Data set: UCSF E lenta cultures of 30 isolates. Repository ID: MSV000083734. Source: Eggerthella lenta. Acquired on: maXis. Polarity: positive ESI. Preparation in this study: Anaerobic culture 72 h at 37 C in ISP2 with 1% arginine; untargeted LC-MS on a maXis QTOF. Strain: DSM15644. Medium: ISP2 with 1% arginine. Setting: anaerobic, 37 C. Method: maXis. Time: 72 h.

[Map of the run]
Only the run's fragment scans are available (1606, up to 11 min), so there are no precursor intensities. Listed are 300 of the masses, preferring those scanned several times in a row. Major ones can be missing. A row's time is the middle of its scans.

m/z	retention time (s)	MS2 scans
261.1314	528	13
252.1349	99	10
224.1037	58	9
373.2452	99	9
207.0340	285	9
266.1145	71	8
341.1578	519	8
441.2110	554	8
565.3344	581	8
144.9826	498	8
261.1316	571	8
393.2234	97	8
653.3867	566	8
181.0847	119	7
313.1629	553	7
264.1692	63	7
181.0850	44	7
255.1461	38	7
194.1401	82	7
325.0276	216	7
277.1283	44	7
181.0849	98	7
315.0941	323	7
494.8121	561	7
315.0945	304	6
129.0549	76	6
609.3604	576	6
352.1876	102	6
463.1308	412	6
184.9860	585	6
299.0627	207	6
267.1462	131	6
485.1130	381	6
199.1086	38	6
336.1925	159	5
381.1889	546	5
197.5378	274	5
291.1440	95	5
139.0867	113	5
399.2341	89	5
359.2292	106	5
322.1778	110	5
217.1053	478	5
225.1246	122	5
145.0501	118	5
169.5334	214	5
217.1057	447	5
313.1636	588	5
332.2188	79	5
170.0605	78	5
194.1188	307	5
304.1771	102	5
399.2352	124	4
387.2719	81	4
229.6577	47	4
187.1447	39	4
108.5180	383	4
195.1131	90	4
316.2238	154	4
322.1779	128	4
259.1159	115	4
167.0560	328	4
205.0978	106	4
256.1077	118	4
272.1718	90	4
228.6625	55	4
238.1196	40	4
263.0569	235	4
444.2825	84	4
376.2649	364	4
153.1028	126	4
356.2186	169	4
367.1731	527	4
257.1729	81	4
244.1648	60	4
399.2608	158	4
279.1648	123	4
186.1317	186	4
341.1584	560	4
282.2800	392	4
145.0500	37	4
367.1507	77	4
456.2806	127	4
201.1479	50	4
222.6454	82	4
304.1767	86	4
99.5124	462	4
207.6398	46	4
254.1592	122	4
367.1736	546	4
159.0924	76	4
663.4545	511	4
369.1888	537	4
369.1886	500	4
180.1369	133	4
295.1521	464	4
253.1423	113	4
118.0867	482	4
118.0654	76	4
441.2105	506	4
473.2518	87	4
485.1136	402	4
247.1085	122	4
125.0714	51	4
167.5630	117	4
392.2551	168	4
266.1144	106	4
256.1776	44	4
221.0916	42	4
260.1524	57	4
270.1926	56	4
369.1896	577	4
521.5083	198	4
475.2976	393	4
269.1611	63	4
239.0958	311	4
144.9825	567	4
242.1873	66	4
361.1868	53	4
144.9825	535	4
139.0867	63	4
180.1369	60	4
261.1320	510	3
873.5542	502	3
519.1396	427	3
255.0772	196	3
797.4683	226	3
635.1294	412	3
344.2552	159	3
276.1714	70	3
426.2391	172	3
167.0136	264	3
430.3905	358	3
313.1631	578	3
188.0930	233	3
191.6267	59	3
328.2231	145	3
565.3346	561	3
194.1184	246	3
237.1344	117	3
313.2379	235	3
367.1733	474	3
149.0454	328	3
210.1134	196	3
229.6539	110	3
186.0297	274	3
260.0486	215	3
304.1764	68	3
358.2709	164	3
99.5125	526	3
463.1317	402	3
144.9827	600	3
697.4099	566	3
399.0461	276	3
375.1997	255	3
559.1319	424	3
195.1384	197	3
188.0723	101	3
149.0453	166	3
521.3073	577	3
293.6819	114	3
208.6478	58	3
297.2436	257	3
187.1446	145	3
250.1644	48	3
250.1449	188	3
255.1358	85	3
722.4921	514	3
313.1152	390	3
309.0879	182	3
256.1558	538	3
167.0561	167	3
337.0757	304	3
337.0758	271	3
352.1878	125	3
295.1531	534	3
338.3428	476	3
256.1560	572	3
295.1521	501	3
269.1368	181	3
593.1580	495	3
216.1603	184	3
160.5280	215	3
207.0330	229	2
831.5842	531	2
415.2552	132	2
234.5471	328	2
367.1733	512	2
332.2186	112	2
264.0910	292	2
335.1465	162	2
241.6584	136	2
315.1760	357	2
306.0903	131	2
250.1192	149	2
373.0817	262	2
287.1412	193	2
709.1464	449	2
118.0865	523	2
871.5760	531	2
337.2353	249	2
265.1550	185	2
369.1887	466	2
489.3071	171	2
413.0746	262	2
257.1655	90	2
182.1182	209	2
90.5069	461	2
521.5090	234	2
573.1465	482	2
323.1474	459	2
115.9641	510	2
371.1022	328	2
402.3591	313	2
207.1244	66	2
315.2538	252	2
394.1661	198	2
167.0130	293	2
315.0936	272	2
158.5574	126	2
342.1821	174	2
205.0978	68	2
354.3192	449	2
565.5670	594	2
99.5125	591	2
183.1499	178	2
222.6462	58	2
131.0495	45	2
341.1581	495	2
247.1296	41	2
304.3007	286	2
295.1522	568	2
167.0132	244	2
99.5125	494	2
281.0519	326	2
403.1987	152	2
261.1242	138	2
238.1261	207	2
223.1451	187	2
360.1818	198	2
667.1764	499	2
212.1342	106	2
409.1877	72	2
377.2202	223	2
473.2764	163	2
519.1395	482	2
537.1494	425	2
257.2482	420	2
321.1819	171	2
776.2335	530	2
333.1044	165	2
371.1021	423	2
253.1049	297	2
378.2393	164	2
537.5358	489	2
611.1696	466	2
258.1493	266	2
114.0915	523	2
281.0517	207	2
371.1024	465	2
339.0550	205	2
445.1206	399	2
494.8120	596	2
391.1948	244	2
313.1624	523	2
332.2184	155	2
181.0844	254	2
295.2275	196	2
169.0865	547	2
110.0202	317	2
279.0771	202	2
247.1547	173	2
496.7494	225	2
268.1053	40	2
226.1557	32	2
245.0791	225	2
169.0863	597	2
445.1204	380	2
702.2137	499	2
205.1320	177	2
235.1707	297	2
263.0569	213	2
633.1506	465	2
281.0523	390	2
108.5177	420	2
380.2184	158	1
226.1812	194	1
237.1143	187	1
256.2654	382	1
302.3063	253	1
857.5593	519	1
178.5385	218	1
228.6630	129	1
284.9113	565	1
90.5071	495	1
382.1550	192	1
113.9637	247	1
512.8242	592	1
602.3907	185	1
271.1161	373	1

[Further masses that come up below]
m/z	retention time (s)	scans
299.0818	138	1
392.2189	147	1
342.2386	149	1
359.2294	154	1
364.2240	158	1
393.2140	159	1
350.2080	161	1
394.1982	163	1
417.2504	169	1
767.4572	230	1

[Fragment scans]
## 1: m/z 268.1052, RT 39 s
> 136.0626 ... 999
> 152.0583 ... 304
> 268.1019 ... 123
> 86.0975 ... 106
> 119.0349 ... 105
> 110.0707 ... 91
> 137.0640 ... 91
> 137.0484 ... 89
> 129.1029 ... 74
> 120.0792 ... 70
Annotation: [M+H]+ of C10H13N5O4; a weak lead is Adenosine, Nc1ncnc2c1ncn2C1OC(CO)C(O)C1O or something close to it.
Ranked candidates for C10H13N5O4 [M+H]+:
- Adenosine, Nc1ncnc2c1ncn2C1OC(CO)C(O)C1O, p=32%
- 2-(hydroxymethyl)-5-(2-imino-1H-purin-9-yl)oxolane-3,4-diol, N=c1nc2c(c[nH]1)ncn2C1OC(CO)C(O)C1O, p=4%
- other, p=64%
Peak assignments:
- m/z 268.1019 C10H14N5O4+ precursor
- m/z 152.0583 C7H8N2O2+•
- m/z 136.0626 C5H6N5+
- m/z 110.0707 C5H8N3+

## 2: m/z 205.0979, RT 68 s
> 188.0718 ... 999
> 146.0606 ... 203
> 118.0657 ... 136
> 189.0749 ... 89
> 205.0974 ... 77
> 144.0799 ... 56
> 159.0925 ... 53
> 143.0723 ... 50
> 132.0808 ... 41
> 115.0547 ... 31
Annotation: Tryptophan, C11H12N2O2, [M+H]+, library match (level 2). SMILES NC(Cc1c[nH]c2ccccc12)C(=O)O Alternative with the same formula: O=C(O)CNCc1c[nH]c2ccccc12.
Peak assignments:
- m/z 205.0974 C11H13N2O2+ precursor
- m/z 188.0718 C11H10NO2+ loss of NH3
- m/z 159.0925 C10H11N2+ loss of CH2O2
- m/z 146.0606 C9H8NO+ loss of C2H5NO
- m/z 132.0808 C9H10N+ loss of C2H3NO2
- m/z 118.0657 C8H8N+ loss of C3H5NO2
- m/z 115.0547 C9H7+ loss of C2H6N2O2

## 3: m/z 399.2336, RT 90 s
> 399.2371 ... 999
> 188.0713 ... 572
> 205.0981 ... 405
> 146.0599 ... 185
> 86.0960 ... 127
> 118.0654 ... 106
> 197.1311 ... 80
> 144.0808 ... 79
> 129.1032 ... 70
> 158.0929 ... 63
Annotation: [M+H]+ of C17H30N6O5; a weak lead is Pyroglutamylisoleucylarginine, CCC(C)C(NC(=O)C1CCC(=O)N1)C(=O)NC(CCCN=C(N)N)C(=O)O or something close to it.
Peak assignments:
- m/z 205.0981 C11H13N2O2+
- m/z 188.0713 C11H10NO2+
- m/z 158.0929 C6H12N3O2+
- m/z 146.0599 C9H8NO+
- m/z 144.0808 C10H10N+
- m/z 129.1032 C6H13N2O+
- m/z 118.0654 C8H8N+
- m/z 86.0960 C5H12N+

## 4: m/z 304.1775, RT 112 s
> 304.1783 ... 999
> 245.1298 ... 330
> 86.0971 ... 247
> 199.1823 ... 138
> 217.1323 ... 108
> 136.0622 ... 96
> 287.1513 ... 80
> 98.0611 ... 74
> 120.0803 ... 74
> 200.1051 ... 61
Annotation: [M+H]+ of C15H21N5O2; probably N=C(N)NCCCC1NC(=O)C(Cc2ccccc2)NC1=O or a near isomer.
Peak assignments:
- m/z 304.1783 C15H22N5O2+ precursor
- m/z 287.1513 C15H19N4O2+ loss of NH3
- m/z 245.1298 C14H17N2O2+ loss of CH5N3
- m/z 217.1323 C11H15N5+•
- m/z 200.1051 C11H12N4+•
- m/z 136.0622 C5H6N5+
- m/z 120.0803 C8H10N+
- m/z 98.0611 C5H8NO+
- m/z 86.0971 C5H12N+

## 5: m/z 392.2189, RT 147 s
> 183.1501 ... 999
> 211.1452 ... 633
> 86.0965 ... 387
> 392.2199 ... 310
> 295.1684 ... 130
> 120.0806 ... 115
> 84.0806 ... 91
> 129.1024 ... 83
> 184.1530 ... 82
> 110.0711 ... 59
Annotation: [M+H]+ of C20H29N3O5; a weak lead is Pro-Leu-Tyr, CC(C)CC(NC(=O)C1CCCN1)C(=O)NC(Cc1ccc(O)cc1)C(=O)O or something close to it.
Ranked candidates for C20H29N3O5 [M+H]+:
- Pro-Leu-Tyr, CC(C)CC(NC(=O)C1CCCN1)C(=O)NC(Cc1ccc(O)cc1)C(=O)O, p=13%
- Pro-Ile-Tyr, CCC(C)C(NC(=O)C1CCCN1)C(=O)NC(Cc1ccc(O)cc1)C(=O)O, p=7%
- other, p=80%
Peak assignments:
- m/z 392.2199 C20H30N3O5+ precursor
- m/z 295.1684 C18H21N3O+•
- m/z 211.1452 C11H19N2O2+
- m/z 183.1501 C10H19N2O+
- m/z 129.1024 C6H13N2O+
- m/z 120.0806 C8H10N+
- m/z 110.0711 C5H8N3+
- m/z 86.0965 C5H12N+
- m/z 84.0806 C5H10N+

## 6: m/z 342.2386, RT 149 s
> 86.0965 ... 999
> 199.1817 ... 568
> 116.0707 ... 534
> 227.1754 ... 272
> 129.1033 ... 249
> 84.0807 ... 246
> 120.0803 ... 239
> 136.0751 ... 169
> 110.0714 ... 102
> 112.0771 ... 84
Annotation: [M+H]+ of C17H31N3O4; a weak lead is diprotin A, CCC(C)C(N)C(=O)N1CCCC1C(=O)NC(C(=O)O)C(C)CC or something close to it. This scan alone may not settle the call.
Ranked candidates for C17H31N3O4 [M+H]+:
- diprotin A, CCC(C)C(N)C(=O)N1CCCC1C(=O)NC(C(=O)O)C(C)CC, p=13%
- other, p=87%
Peak assignments:
- m/z 227.1754 C12H23N2O2+
- m/z 199.1817 C11H23N2O+
- m/z 136.0751 C8H10NO+
- m/z 129.1033 C6H13N2O+
- m/z 120.0803 C8H10N+
- m/z 116.0707 C5H10NO2+
- m/z 110.0714 C5H8N3+
- m/z 86.0965 C5H12N+
- m/z 84.0807 C5H10N+

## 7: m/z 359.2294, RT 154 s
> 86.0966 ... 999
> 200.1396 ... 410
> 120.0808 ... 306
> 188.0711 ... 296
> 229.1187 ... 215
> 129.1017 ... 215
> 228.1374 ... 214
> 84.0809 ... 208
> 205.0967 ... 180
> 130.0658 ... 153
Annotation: [M+H]+ of C16H30N4O5; a weak lead is Leu-Asn-Ile, CCC(C)C(NC(=O)C(CC(N)=O)NC(=O)C(N)CC(C)C)C(=O)O or something close to it.
Peak assignments:
- m/z 229.1187 C10H17N2O4+
- m/z 200.1396 C9H18N3O2+
- m/z 188.0711 C11H10NO2+
- m/z 130.0658 C9H8N+
- m/z 129.1017 C6H13N2O+
- m/z 120.0808 C8H10N+
- m/z 86.0966 C5H12N+
- m/z 84.0809 C5H10N+

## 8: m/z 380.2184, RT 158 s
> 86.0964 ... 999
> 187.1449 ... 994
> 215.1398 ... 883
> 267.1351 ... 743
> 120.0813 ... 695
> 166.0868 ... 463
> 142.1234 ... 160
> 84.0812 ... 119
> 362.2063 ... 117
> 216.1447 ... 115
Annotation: [M+H]+ of C19H29N3O5; a weak lead is Ile-Thr-Phe, CCC(C)C(N)C(=O)NC(C(=O)NC(Cc1ccccc1)C(=O)O)C(C)O or something close to it.
Peak assignments:
- m/z 362.2063 C19H28N3O4+ loss of H2O
- m/z 267.1351 C13H19N2O4+
- m/z 215.1398 C10H19N2O3+
- m/z 187.1449 C9H19N2O2+
- m/z 166.0868 C9H12NO2+
- m/z 142.1234 C8H16NO+
- m/z 120.0813 C8H10N+
- m/z 86.0964 C5H12N+
- m/z 84.0812 C5H10N+

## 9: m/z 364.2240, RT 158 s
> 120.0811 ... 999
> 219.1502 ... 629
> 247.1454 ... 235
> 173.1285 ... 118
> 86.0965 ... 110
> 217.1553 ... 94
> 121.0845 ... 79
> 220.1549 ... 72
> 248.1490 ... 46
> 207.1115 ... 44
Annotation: [M+H]+ of C19H29N3O4; a weak lead is Val-Phe-Val, CC(C)C(N)C(=O)NC(Cc1ccccc1)C(=O)NC(C(=O)O)C(C)C or something close to it. Likely class: Polypeptides.
Peak assignments:
- m/z 247.1454 C14H19N2O2+
- m/z 219.1502 C13H19N2O+
- m/z 217.1553 C10H21N2O3+
- m/z 173.1285 C8H17N2O2+
- m/z 120.0811 C8H10N+
- m/z 86.0965 C5H12N+

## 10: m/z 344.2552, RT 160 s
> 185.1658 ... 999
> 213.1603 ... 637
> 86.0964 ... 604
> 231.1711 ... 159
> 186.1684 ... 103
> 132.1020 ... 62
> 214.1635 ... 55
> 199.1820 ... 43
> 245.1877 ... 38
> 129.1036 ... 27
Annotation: [M+H]+ of C17H33N3O4; a weak lead is Ile-Val-Leu, CCC(C)C(N)C(=O)NC(C(=O)NC(CC(C)C)C(=O)O)C(C)C or something close to it. Likely class: Polypeptides.
Peak assignments:
- m/z 231.1711 C11H23N2O3+
- m/z 213.1603 C11H21N2O2+
- m/z 199.1820 C11H23N2O+
- m/z 185.1658 C10H21N2O+
- m/z 132.1020 C6H14NO2+
- m/z 86.0964 C5H12N+

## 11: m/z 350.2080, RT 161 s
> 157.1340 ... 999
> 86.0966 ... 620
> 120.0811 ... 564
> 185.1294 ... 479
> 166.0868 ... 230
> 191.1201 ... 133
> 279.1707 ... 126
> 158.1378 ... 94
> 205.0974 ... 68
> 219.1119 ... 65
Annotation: [M+H]+ of C18H27N3O4; a weak lead is Ala-Leu-Phe, CC(C)CC(NC(=O)C(C)N)C(=O)NC(Cc1ccccc1)C(=O)O or something close to it.
Ranked candidates for C18H27N3O4 [M+H]+:
- Ala-Leu-Phe, CC(C)CC(NC(=O)C(C)N)C(=O)NC(Cc1ccccc1)C(=O)O, p=40%
- Ala-Ile-Phe, CCC(C)C(NC(=O)C(C)N)C(=O)NC(Cc1ccccc1)C(=O)O, p=4%
- Ala-Phe-Leu, CC(C)CC(NC(=O)C(Cc1ccccc1)NC(=O)C(C)N)C(=O)O, p=3%
- other, p=53%
Peak assignments:
- m/z 279.1707 C15H23N2O3+ loss of C3H5NO
- m/z 219.1119 C12H15N2O2+
- m/z 205.0974 C11H13N2O2+
- m/z 185.1294 C9H17N2O2+
- m/z 166.0868 C9H12NO2+
- m/z 157.1340 C8H17N2O+
- m/z 120.0811 C8H10N+
- m/z 86.0966 C5H12N+

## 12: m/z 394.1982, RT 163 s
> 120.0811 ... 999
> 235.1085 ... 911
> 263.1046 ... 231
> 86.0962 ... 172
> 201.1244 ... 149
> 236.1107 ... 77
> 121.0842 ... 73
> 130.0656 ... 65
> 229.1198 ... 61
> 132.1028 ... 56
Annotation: [M+H]+ of C19H27N3O6; a weak lead is Leu-Phe-Asp, CC(C)CC(N)C(=O)NC(Cc1ccccc1)C(=O)NC(CC(=O)O)C(=O)O or something close to it.
Peak assignments:
- m/z 263.1046 C13H15N2O4+
- m/z 235.1085 C12H15N2O3+
- m/z 229.1198 C10H17N2O4+
- m/z 201.1244 C9H17N2O3+
- m/z 132.1028 C6H14NO2+
- m/z 130.0656 C9H8N+
- m/z 120.0811 C8H10N+
- m/z 86.0962 C5H12N+

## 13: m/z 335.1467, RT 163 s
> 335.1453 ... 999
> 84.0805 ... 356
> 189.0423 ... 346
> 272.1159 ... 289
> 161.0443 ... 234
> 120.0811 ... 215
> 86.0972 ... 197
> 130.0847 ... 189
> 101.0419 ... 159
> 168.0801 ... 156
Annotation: Tentatively Lipoyllysine, NC(CCCCNC(=O)CCCCC1CCSS1)C(=O)O (C14H26N2O3S2, [M+H]+).
Ranked candidates for C14H26N2O3S2 [M+H]+:
- Lipoyllysine, NC(CCCCNC(=O)CCCCC1CCSS1)C(=O)O, p=69%
- 6-amino-2-[5-(dithiolan-3-yl)pentanoylamino]hexanoic acid, NCCCCC(NC(=O)CCCCC1CCSS1)C(=O)O, p=4%
- other, p=27%
Peak assignments:
- m/z 272.1159 C13H22NOS2+ loss of CH5NO2
- m/z 168.0801 C12H10N+
- m/z 120.0811 C8H10N+
- m/z 101.0419 C5H9S+
- m/z 86.0972 C5H12N+
- m/z 84.0805 C5H10N+

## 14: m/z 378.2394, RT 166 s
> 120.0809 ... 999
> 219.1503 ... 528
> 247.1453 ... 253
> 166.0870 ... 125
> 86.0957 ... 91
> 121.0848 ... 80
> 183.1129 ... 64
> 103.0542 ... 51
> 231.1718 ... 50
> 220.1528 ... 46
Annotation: [M+H]+ of C20H31N3O4; a weak lead is Phe-Leu-Val, CC(C)CC(NC(=O)C(N)Cc1ccccc1)C(=O)NC(C(=O)O)C(C)C or something close to it.
Peak assignments:
- m/z 247.1453 C14H19N2O2+
- m/z 231.1718 C11H23N2O3+
- m/z 219.1503 C13H19N2O+
- m/z 183.1129 C9H15N2O2+
- m/z 166.0870 C9H12NO2+
- m/z 120.0809 C8H10N+
- m/z 103.0542 C8H7+
- m/z 86.0957 C5H12N+

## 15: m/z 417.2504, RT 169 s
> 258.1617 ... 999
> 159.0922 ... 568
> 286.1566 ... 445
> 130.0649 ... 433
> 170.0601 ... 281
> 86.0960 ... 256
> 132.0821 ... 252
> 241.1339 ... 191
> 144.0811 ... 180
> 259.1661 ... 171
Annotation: [M+H]+ of C22H32N4O4; a weak lead is CCC(C)C(NC(=O)C(NC(=O)C(N)Cc1c[nH]c2ccccc12)C(C)C)C(=O)O or something close to it.
Ranked candidates for C22H32N4O4 [M+H]+:
- CCC(C)C(NC(=O)C(NC(=O)C(N)Cc1c[nH]c2ccccc12)C(C)C)C(=O)O, p=37%
- CC(C)CC(NC(=O)C(NC(=O)C(N)Cc1c[nH]c2ccccc12)C(C)C)C(=O)O, p=17%
- other, p=46%
Peak assignments:
- m/z 286.1566 C16H20N3O2+
- m/z 241.1339 C15H17N2O+
- m/z 170.0601 C11H8NO+
- m/z 159.0922 C10H11N2+
- m/z 144.0811 C10H10N+
- m/z 130.0649 C9H8N+
- m/z 86.0960 C5H12N+

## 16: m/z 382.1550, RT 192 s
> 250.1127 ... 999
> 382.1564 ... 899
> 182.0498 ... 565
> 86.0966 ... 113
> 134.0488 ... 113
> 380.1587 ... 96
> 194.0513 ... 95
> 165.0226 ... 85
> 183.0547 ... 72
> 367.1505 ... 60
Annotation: [M+H]+ of C16H23N5O4S, probably CSc1nc(NCC=C(C)C)c2ncn(C3OC(CO)C(O)C3O)c2n1.
Ranked candidates for C16H23N5O4S [M+H]+:
- CSc1nc(NCC=C(C)C)c2ncn(C3OC(CO)C(O)C3O)c2n1, p=73%
- other, p=27%
Peak assignments:
- m/z 382.1564 C16H24N5O4S+ precursor
- m/z 250.1127 C11H16N5S+ (piece *n1cnc2c(NCC=C(C)C)nc(SC)nc21)
- m/z 182.0498 C6H8N5S+
- m/z 86.0966 C5H12N+ (piece *NCC=C(C)C)

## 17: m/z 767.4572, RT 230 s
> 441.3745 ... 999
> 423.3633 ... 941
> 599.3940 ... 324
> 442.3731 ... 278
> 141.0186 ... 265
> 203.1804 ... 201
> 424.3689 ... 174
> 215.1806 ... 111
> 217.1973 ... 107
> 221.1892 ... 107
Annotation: [M+H]+ of C41H66O13; probably Soyasaponin IV, CC1(C)CC(O)C2(C)CCC3(C)C(=CCC4C5(C)CCC(OC6OC(C(=O)O)C(O)C(O)C6OC6OCC(O)C(O)C6O)C(C)(CO)C5CCC43C)C2C1 or a near isomer.
Ranked candidates for C41H66O13 [M+H]+:
- Soyasaponin IV, CC1(C)CC(O)C2(C)CCC3(C)C(=CCC4C5(C)CCC(OC6OC(C(=O)O)C(O)C(O)C6OC6OCC(O)C(O)C6O)C(C)(CO)C5CCC43C)C2C1, p=17%
- CC1(C)CC(O)C2(C)CCC3(C)C(=CCC4C5(C)CCC(OC6OC(C(=O)O)C(O)C(O)C6OC6OC(CO)C(O)C6O)C(C)(CO)C5CCC43C)C2C1, p=3%
- other, p=80%
Peak assignments:
- m/z 599.3940 C36H55O7+
- m/z 441.3745 C30H49O2+
- m/z 423.3633 C30H47O+
- m/z 221.1892 C15H25O+
- m/z 215.1806 C16H23+
- m/z 203.1804 C15H23+
- m/z 141.0186 C6H5O4+

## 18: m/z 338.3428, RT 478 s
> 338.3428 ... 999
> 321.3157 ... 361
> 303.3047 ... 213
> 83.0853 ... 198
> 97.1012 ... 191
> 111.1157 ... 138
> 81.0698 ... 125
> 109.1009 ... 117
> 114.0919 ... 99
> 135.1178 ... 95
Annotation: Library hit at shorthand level: FA 22:1 amide | C22H43NO | [M+H]+.
Peak assignments:
- m/z 338.3428 C22H44NO+ precursor
- m/z 321.3157 C22H41O+ loss of NH3
- m/z 303.3047 C22H39+ loss of H2O + NH3
- m/z 135.1178 C10H15+
- m/z 114.0919 C6H12NO+
- m/z 109.1009 C8H13+
- m/z 97.1012 C7H13+
- m/z 83.0853 C6H11+
- m/z 81.0698 C6H9+

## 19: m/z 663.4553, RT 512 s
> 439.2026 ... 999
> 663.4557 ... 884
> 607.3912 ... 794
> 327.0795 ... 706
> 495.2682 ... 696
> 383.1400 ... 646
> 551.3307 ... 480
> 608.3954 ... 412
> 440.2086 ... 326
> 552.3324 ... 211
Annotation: C42H63O4P, [M+H]+: Tris(2,4-di-tert-butylphenyl)phosphate or an isomer (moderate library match). CC(C)(C)c1ccc(OP(=O)(Oc2ccc(C(C)(C)C)cc2C(C)(C)C)Oc2ccc(C(C)(C)C)cc2C(C)(C)C)c(C(C)(C)C)c1.
Peak assignments:
- m/z 663.4557 C42H64O4P+ precursor
- m/z 607.3912 C38H56O4P+ loss of C4H8
- m/z 551.3307 C34H48O4P+
- m/z 495.2682 C30H40O4P+
- m/z 439.2026 C26H32O4P+
- m/z 383.1400 C22H24O4P+

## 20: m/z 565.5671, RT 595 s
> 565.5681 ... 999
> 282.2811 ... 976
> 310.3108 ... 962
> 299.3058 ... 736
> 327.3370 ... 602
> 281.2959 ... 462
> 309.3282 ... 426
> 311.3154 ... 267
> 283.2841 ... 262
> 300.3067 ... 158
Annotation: [M+H]+ of C36H72N2O2; probably N-[2-(hexadecanoylamino)ethyl]octadecanamide, CCCCCCCCCCCCCCCCCC(=O)NCCNC(=O)CCCCCCCCCCCCCCC or a near isomer.
Peak assignments:
- m/z 565.5681 C36H73N2O2+ precursor
- m/z 327.3370 C20H43N2O+
- m/z 310.3108 C20H40NO+
- m/z 309.3282 C20H41N2+
- m/z 299.3058 C18H39N2O+
- m/z 282.2811 C18H36NO+
- m/z 281.2959 C18H37N2+

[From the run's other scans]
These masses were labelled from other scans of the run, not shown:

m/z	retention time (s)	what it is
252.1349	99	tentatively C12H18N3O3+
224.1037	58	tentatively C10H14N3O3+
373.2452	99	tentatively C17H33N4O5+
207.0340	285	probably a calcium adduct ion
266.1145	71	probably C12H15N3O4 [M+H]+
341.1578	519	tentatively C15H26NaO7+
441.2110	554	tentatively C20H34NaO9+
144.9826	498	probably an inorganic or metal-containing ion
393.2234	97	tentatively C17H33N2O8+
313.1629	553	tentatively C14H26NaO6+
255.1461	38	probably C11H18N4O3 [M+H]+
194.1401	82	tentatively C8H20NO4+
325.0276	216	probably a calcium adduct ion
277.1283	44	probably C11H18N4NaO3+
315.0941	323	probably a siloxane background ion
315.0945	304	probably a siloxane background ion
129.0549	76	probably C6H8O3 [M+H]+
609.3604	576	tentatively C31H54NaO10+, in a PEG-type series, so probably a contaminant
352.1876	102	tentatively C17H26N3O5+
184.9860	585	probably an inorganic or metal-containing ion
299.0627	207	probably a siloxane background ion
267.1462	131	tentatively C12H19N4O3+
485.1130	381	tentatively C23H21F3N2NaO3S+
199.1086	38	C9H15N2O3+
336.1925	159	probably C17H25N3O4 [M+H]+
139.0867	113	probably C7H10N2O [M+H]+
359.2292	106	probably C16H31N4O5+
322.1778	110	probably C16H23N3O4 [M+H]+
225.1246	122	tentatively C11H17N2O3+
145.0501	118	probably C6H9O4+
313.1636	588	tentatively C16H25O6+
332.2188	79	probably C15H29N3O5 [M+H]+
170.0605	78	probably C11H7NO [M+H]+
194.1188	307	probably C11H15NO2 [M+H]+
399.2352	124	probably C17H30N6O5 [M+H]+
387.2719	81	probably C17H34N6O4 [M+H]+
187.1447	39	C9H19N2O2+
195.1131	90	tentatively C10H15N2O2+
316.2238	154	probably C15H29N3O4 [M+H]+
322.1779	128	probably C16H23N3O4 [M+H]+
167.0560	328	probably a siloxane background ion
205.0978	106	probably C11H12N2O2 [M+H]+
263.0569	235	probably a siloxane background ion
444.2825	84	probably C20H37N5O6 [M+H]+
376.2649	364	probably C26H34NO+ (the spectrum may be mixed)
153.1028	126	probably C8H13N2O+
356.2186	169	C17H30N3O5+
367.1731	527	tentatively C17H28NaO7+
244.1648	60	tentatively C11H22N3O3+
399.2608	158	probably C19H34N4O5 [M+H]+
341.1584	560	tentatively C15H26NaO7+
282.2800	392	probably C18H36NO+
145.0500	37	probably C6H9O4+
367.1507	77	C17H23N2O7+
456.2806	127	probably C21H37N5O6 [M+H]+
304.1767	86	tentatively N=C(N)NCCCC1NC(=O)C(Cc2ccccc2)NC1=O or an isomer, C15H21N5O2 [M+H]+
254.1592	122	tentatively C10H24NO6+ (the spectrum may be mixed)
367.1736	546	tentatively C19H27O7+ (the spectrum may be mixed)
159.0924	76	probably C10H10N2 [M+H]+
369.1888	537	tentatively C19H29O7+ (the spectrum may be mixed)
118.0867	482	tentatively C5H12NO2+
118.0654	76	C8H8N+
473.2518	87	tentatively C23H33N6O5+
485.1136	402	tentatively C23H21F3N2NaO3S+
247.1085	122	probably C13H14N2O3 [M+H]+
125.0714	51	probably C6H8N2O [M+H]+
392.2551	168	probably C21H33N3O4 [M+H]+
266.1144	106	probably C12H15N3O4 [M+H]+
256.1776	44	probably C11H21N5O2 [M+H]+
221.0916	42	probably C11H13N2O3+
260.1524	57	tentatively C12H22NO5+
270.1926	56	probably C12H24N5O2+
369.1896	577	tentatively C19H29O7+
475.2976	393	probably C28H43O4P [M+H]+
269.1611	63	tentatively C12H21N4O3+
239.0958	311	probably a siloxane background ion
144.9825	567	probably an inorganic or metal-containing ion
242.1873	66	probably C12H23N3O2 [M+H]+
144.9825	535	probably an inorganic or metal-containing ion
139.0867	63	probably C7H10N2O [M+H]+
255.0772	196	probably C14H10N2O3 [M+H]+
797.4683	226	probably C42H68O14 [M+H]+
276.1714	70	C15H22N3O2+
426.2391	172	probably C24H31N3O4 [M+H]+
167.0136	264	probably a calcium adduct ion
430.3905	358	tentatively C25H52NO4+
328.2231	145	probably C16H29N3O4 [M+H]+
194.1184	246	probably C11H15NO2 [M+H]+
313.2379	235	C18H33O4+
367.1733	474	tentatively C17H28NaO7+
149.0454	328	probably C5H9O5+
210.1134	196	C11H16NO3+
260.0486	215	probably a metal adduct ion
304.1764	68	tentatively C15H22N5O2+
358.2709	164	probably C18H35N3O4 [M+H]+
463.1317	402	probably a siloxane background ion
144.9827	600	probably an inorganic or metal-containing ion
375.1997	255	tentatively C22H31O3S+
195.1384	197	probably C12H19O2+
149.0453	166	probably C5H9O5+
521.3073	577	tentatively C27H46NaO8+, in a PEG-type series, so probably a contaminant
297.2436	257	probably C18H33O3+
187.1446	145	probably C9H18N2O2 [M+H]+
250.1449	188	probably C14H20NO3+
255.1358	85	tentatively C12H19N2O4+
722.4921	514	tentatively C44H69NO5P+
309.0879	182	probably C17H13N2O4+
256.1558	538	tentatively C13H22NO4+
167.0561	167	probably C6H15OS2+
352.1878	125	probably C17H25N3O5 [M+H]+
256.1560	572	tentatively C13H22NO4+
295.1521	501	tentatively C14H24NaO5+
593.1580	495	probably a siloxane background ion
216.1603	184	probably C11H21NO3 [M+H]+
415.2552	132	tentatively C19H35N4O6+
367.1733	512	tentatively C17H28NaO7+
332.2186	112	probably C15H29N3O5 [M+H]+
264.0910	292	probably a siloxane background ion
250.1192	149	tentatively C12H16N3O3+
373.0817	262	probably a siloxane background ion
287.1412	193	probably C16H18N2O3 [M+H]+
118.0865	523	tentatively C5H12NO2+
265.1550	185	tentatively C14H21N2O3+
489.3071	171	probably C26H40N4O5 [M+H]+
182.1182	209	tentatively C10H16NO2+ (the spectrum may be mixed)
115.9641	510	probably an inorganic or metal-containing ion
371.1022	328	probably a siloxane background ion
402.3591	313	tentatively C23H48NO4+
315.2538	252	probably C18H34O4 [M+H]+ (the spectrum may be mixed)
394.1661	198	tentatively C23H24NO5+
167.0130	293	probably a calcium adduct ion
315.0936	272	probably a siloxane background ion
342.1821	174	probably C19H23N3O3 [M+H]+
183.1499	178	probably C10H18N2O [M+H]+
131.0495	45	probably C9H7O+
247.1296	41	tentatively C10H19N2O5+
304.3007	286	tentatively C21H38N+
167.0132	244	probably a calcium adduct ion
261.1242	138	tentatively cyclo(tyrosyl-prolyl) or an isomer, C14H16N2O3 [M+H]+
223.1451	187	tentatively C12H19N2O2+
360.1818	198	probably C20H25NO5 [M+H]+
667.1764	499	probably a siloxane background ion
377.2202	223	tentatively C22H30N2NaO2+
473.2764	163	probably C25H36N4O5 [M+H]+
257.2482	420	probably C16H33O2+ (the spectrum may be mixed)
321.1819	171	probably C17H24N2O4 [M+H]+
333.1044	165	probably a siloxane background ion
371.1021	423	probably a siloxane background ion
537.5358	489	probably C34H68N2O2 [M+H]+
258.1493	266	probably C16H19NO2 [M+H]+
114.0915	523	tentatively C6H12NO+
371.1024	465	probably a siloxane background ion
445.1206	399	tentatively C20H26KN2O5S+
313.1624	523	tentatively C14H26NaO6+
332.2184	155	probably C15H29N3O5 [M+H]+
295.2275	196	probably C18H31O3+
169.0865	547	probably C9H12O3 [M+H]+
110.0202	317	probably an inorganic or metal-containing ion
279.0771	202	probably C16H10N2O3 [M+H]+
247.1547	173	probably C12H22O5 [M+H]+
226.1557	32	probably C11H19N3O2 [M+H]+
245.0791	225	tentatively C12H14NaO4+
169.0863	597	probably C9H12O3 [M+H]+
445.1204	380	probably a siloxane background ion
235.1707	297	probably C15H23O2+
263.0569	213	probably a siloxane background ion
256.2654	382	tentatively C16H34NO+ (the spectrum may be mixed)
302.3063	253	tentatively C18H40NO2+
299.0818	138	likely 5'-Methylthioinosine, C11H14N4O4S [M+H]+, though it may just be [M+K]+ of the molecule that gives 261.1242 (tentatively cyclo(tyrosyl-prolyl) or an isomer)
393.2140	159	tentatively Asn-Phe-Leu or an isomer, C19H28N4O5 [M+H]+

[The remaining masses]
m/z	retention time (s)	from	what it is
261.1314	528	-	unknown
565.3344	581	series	likely a PEG-type polymer or detergent, in a series with steps of C2H4O
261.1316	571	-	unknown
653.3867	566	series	likely a PEG-type polymer or detergent, in a series with steps of C2H4O
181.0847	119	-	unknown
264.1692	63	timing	probably [M+Na]+ of the molecule that gives 242.1873 (C12H23N3O2)
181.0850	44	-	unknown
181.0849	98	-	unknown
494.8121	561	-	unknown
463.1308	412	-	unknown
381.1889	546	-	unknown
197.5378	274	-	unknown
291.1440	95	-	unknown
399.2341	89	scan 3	tentatively Pyroglutamylisoleucylarginine or an isomer, C17H30N6O5 [M+H]+
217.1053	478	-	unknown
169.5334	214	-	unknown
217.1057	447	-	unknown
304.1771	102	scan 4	likely N=C(N)NCCCC1NC(=O)C(Cc2ccccc2)NC1=O or an isomer, C15H21N5O2 [M+H]+
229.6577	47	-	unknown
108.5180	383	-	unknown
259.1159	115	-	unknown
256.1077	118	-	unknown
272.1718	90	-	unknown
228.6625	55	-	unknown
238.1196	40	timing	probably [M+H-NH3]+ of the molecule that gives 255.1461 (C11H18N4O3)
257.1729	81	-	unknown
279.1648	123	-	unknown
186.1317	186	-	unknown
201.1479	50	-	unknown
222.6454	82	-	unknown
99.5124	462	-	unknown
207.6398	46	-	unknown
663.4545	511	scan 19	tentatively Tris(2,4-di-tert-butylphenyl)phosphate or an isomer, C42H63O4P [M+H]+, usually a lab contaminant
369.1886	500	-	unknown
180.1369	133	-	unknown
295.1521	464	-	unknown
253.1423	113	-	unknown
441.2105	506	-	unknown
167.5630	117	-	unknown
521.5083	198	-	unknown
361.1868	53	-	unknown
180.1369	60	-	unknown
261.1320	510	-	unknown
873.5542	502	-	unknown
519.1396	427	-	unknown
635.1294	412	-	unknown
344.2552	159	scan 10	tentatively Ile-Val-Leu or an isomer, C17H33N3O4 [M+H]+
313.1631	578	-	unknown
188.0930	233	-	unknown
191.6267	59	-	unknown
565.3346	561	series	likely a PEG-type polymer or detergent, in a series with steps of C2H4O
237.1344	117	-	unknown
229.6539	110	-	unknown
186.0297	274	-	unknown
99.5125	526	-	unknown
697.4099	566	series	likely a PEG-type polymer or detergent, in a series with steps of C2H4O
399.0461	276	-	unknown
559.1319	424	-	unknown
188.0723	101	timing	probably [M+H-NH3]+ of the molecule that gives 205.0978 (C11H12N2O2)
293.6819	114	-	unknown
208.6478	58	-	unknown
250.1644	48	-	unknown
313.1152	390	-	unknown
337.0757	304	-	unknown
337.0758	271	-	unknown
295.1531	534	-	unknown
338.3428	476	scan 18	putatively FA 22:1 amide, C22H43NO [M+H]+, usually a lab contaminant
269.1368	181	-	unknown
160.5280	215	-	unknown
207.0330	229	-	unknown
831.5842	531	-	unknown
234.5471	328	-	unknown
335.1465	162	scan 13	tentatively Lipoyllysine, C14H26N2O3S2 [M+H]+
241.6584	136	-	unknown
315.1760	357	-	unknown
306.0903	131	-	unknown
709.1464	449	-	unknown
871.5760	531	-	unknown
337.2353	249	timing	probably [M+Na]+ of the molecule that gives 315.2538 (C18H34O4)
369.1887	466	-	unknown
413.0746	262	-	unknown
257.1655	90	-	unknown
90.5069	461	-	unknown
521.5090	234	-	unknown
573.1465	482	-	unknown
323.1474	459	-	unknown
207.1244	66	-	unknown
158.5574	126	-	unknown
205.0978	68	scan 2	putatively Tryptophan or an isomer, C11H12N2O2 [M+H]+
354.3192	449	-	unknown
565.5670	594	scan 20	likely N-[2-(hexadecanoylamino)ethyl]octadecanamide or an isomer, C36H72N2O2 [M+H]+, usually a lab contaminant
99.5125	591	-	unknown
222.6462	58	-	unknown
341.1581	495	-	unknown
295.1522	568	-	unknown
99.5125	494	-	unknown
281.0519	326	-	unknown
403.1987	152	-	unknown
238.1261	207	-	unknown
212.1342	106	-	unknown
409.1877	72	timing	probably [2M+H]+ of the molecule that gives 205.0978 (putatively Tryptophan or an isomer)
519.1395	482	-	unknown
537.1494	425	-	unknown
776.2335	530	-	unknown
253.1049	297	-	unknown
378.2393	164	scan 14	tentatively Phe-Leu-Val or an isomer, C20H31N3O4 [M+H]+
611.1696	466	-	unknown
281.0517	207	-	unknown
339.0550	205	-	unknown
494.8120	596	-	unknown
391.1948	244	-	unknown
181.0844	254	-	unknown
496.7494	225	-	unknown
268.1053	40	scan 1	tentatively Adenosine or an isomer, C10H13N5O4 [M+H]+
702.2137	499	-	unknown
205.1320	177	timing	probably [M+Na]+ of the molecule that gives 183.1499 (C10H18N2O)
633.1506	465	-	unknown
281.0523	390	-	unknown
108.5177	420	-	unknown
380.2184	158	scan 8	tentatively Ile-Thr-Phe or an isomer, C19H29N3O5 [M+H]+
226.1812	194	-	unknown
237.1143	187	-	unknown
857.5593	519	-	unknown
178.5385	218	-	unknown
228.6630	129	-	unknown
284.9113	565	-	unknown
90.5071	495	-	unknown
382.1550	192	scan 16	likely CSc1nc(NCC=C(C)C)c2ncn(C3OC(CO)C(O)C3O)c2n1, C16H23N5O4S [M+H]+
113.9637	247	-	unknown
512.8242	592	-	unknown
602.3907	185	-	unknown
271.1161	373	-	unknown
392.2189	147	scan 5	tentatively Pro-Leu-Tyr or an isomer, C20H29N3O5 [M+H]+
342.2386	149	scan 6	tentatively diprotin A or an isomer, C17H31N3O4 [M+H]+
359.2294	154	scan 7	tentatively Leu-Asn-Ile or an isomer, C16H30N4O5 [M+H]+
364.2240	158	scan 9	tentatively Val-Phe-Val or an isomer, C19H29N3O4 [M+H]+
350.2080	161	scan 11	tentatively Ala-Leu-Phe or an isomer, C18H27N3O4 [M+H]+
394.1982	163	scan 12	tentatively Leu-Phe-Asp or an isomer, C19H27N3O6 [M+H]+
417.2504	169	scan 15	tentatively CCC(C)C(NC(=O)C(NC(=O)C(N)Cc1c[nH]c2ccccc12)C(C)C)C(=O)O or an isomer, C22H32N4O4 [M+H]+
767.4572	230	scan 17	likely Soyasaponin IV or an isomer, C41H66O13 [M+H]+

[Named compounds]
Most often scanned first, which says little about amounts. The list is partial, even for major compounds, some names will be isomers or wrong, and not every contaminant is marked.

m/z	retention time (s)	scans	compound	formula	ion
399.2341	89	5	tentatively Pyroglutamylisoleucylarginine or an isomer	C17H30N6O5	[M+H]+
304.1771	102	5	likely N=C(N)NCCCC1NC(=O)C(Cc2ccccc2)NC1=O or an isomer	C15H21N5O2	[M+H]+
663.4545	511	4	tentatively Tris(2,4-di-tert-butylphenyl)phosphate or an isomer, usually a lab contaminant	C42H63O4P	[M+H]+
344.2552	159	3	tentatively Ile-Val-Leu or an isomer	C17H33N3O4	[M+H]+
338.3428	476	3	putatively FA 22:1 amide, usually a lab contaminant	C22H43NO	[M+H]+
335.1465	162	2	tentatively Lipoyllysine	C14H26N2O3S2	[M+H]+
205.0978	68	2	putatively Tryptophan or an isomer	C11H12N2O2	[M+H]+
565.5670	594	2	likely N-[2-(hexadecanoylamino)ethyl]octadecanamide or an isomer, usually a lab contaminant	C36H72N2O2	[M+H]+
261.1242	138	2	tentatively cyclo(tyrosyl-prolyl) or an isomer	C14H16N2O3	[M+H]+
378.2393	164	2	tentatively Phe-Leu-Val or an isomer	C20H31N3O4	[M+H]+
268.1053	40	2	tentatively Adenosine or an isomer	C10H13N5O4	[M+H]+
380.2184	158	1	tentatively Ile-Thr-Phe or an isomer	C19H29N3O5	[M+H]+
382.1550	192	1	likely CSc1nc(NCC=C(C)C)c2ncn(C3OC(CO)C(O)C3O)c2n1	C16H23N5O4S	[M+H]+
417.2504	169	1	tentatively CCC(C)C(NC(=O)C(NC(=O)C(N)Cc1c[nH]c2ccccc12)C(C)C)C(=O)O or an isomer	C22H32N4O4	[M+H]+
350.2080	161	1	tentatively Ala-Leu-Phe or an isomer	C18H27N3O4	[M+H]+
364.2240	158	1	tentatively Val-Phe-Val or an isomer	C19H29N3O4	[M+H]+
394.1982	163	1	tentatively Leu-Phe-Asp or an isomer	C19H27N3O6	[M+H]+
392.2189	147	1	tentatively Pro-Leu-Tyr or an isomer	C20H29N3O5	[M+H]+
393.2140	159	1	tentatively Asn-Phe-Leu or an isomer	C19H28N4O5	[M+H]+
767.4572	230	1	likely Soyasaponin IV or an isomer	C41H66O13	[M+H]+
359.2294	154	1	tentatively Leu-Asn-Ile or an isomer	C16H30N4O5	[M+H]+
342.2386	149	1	tentatively diprotin A or an isomer	C17H31N3O4	[M+H]+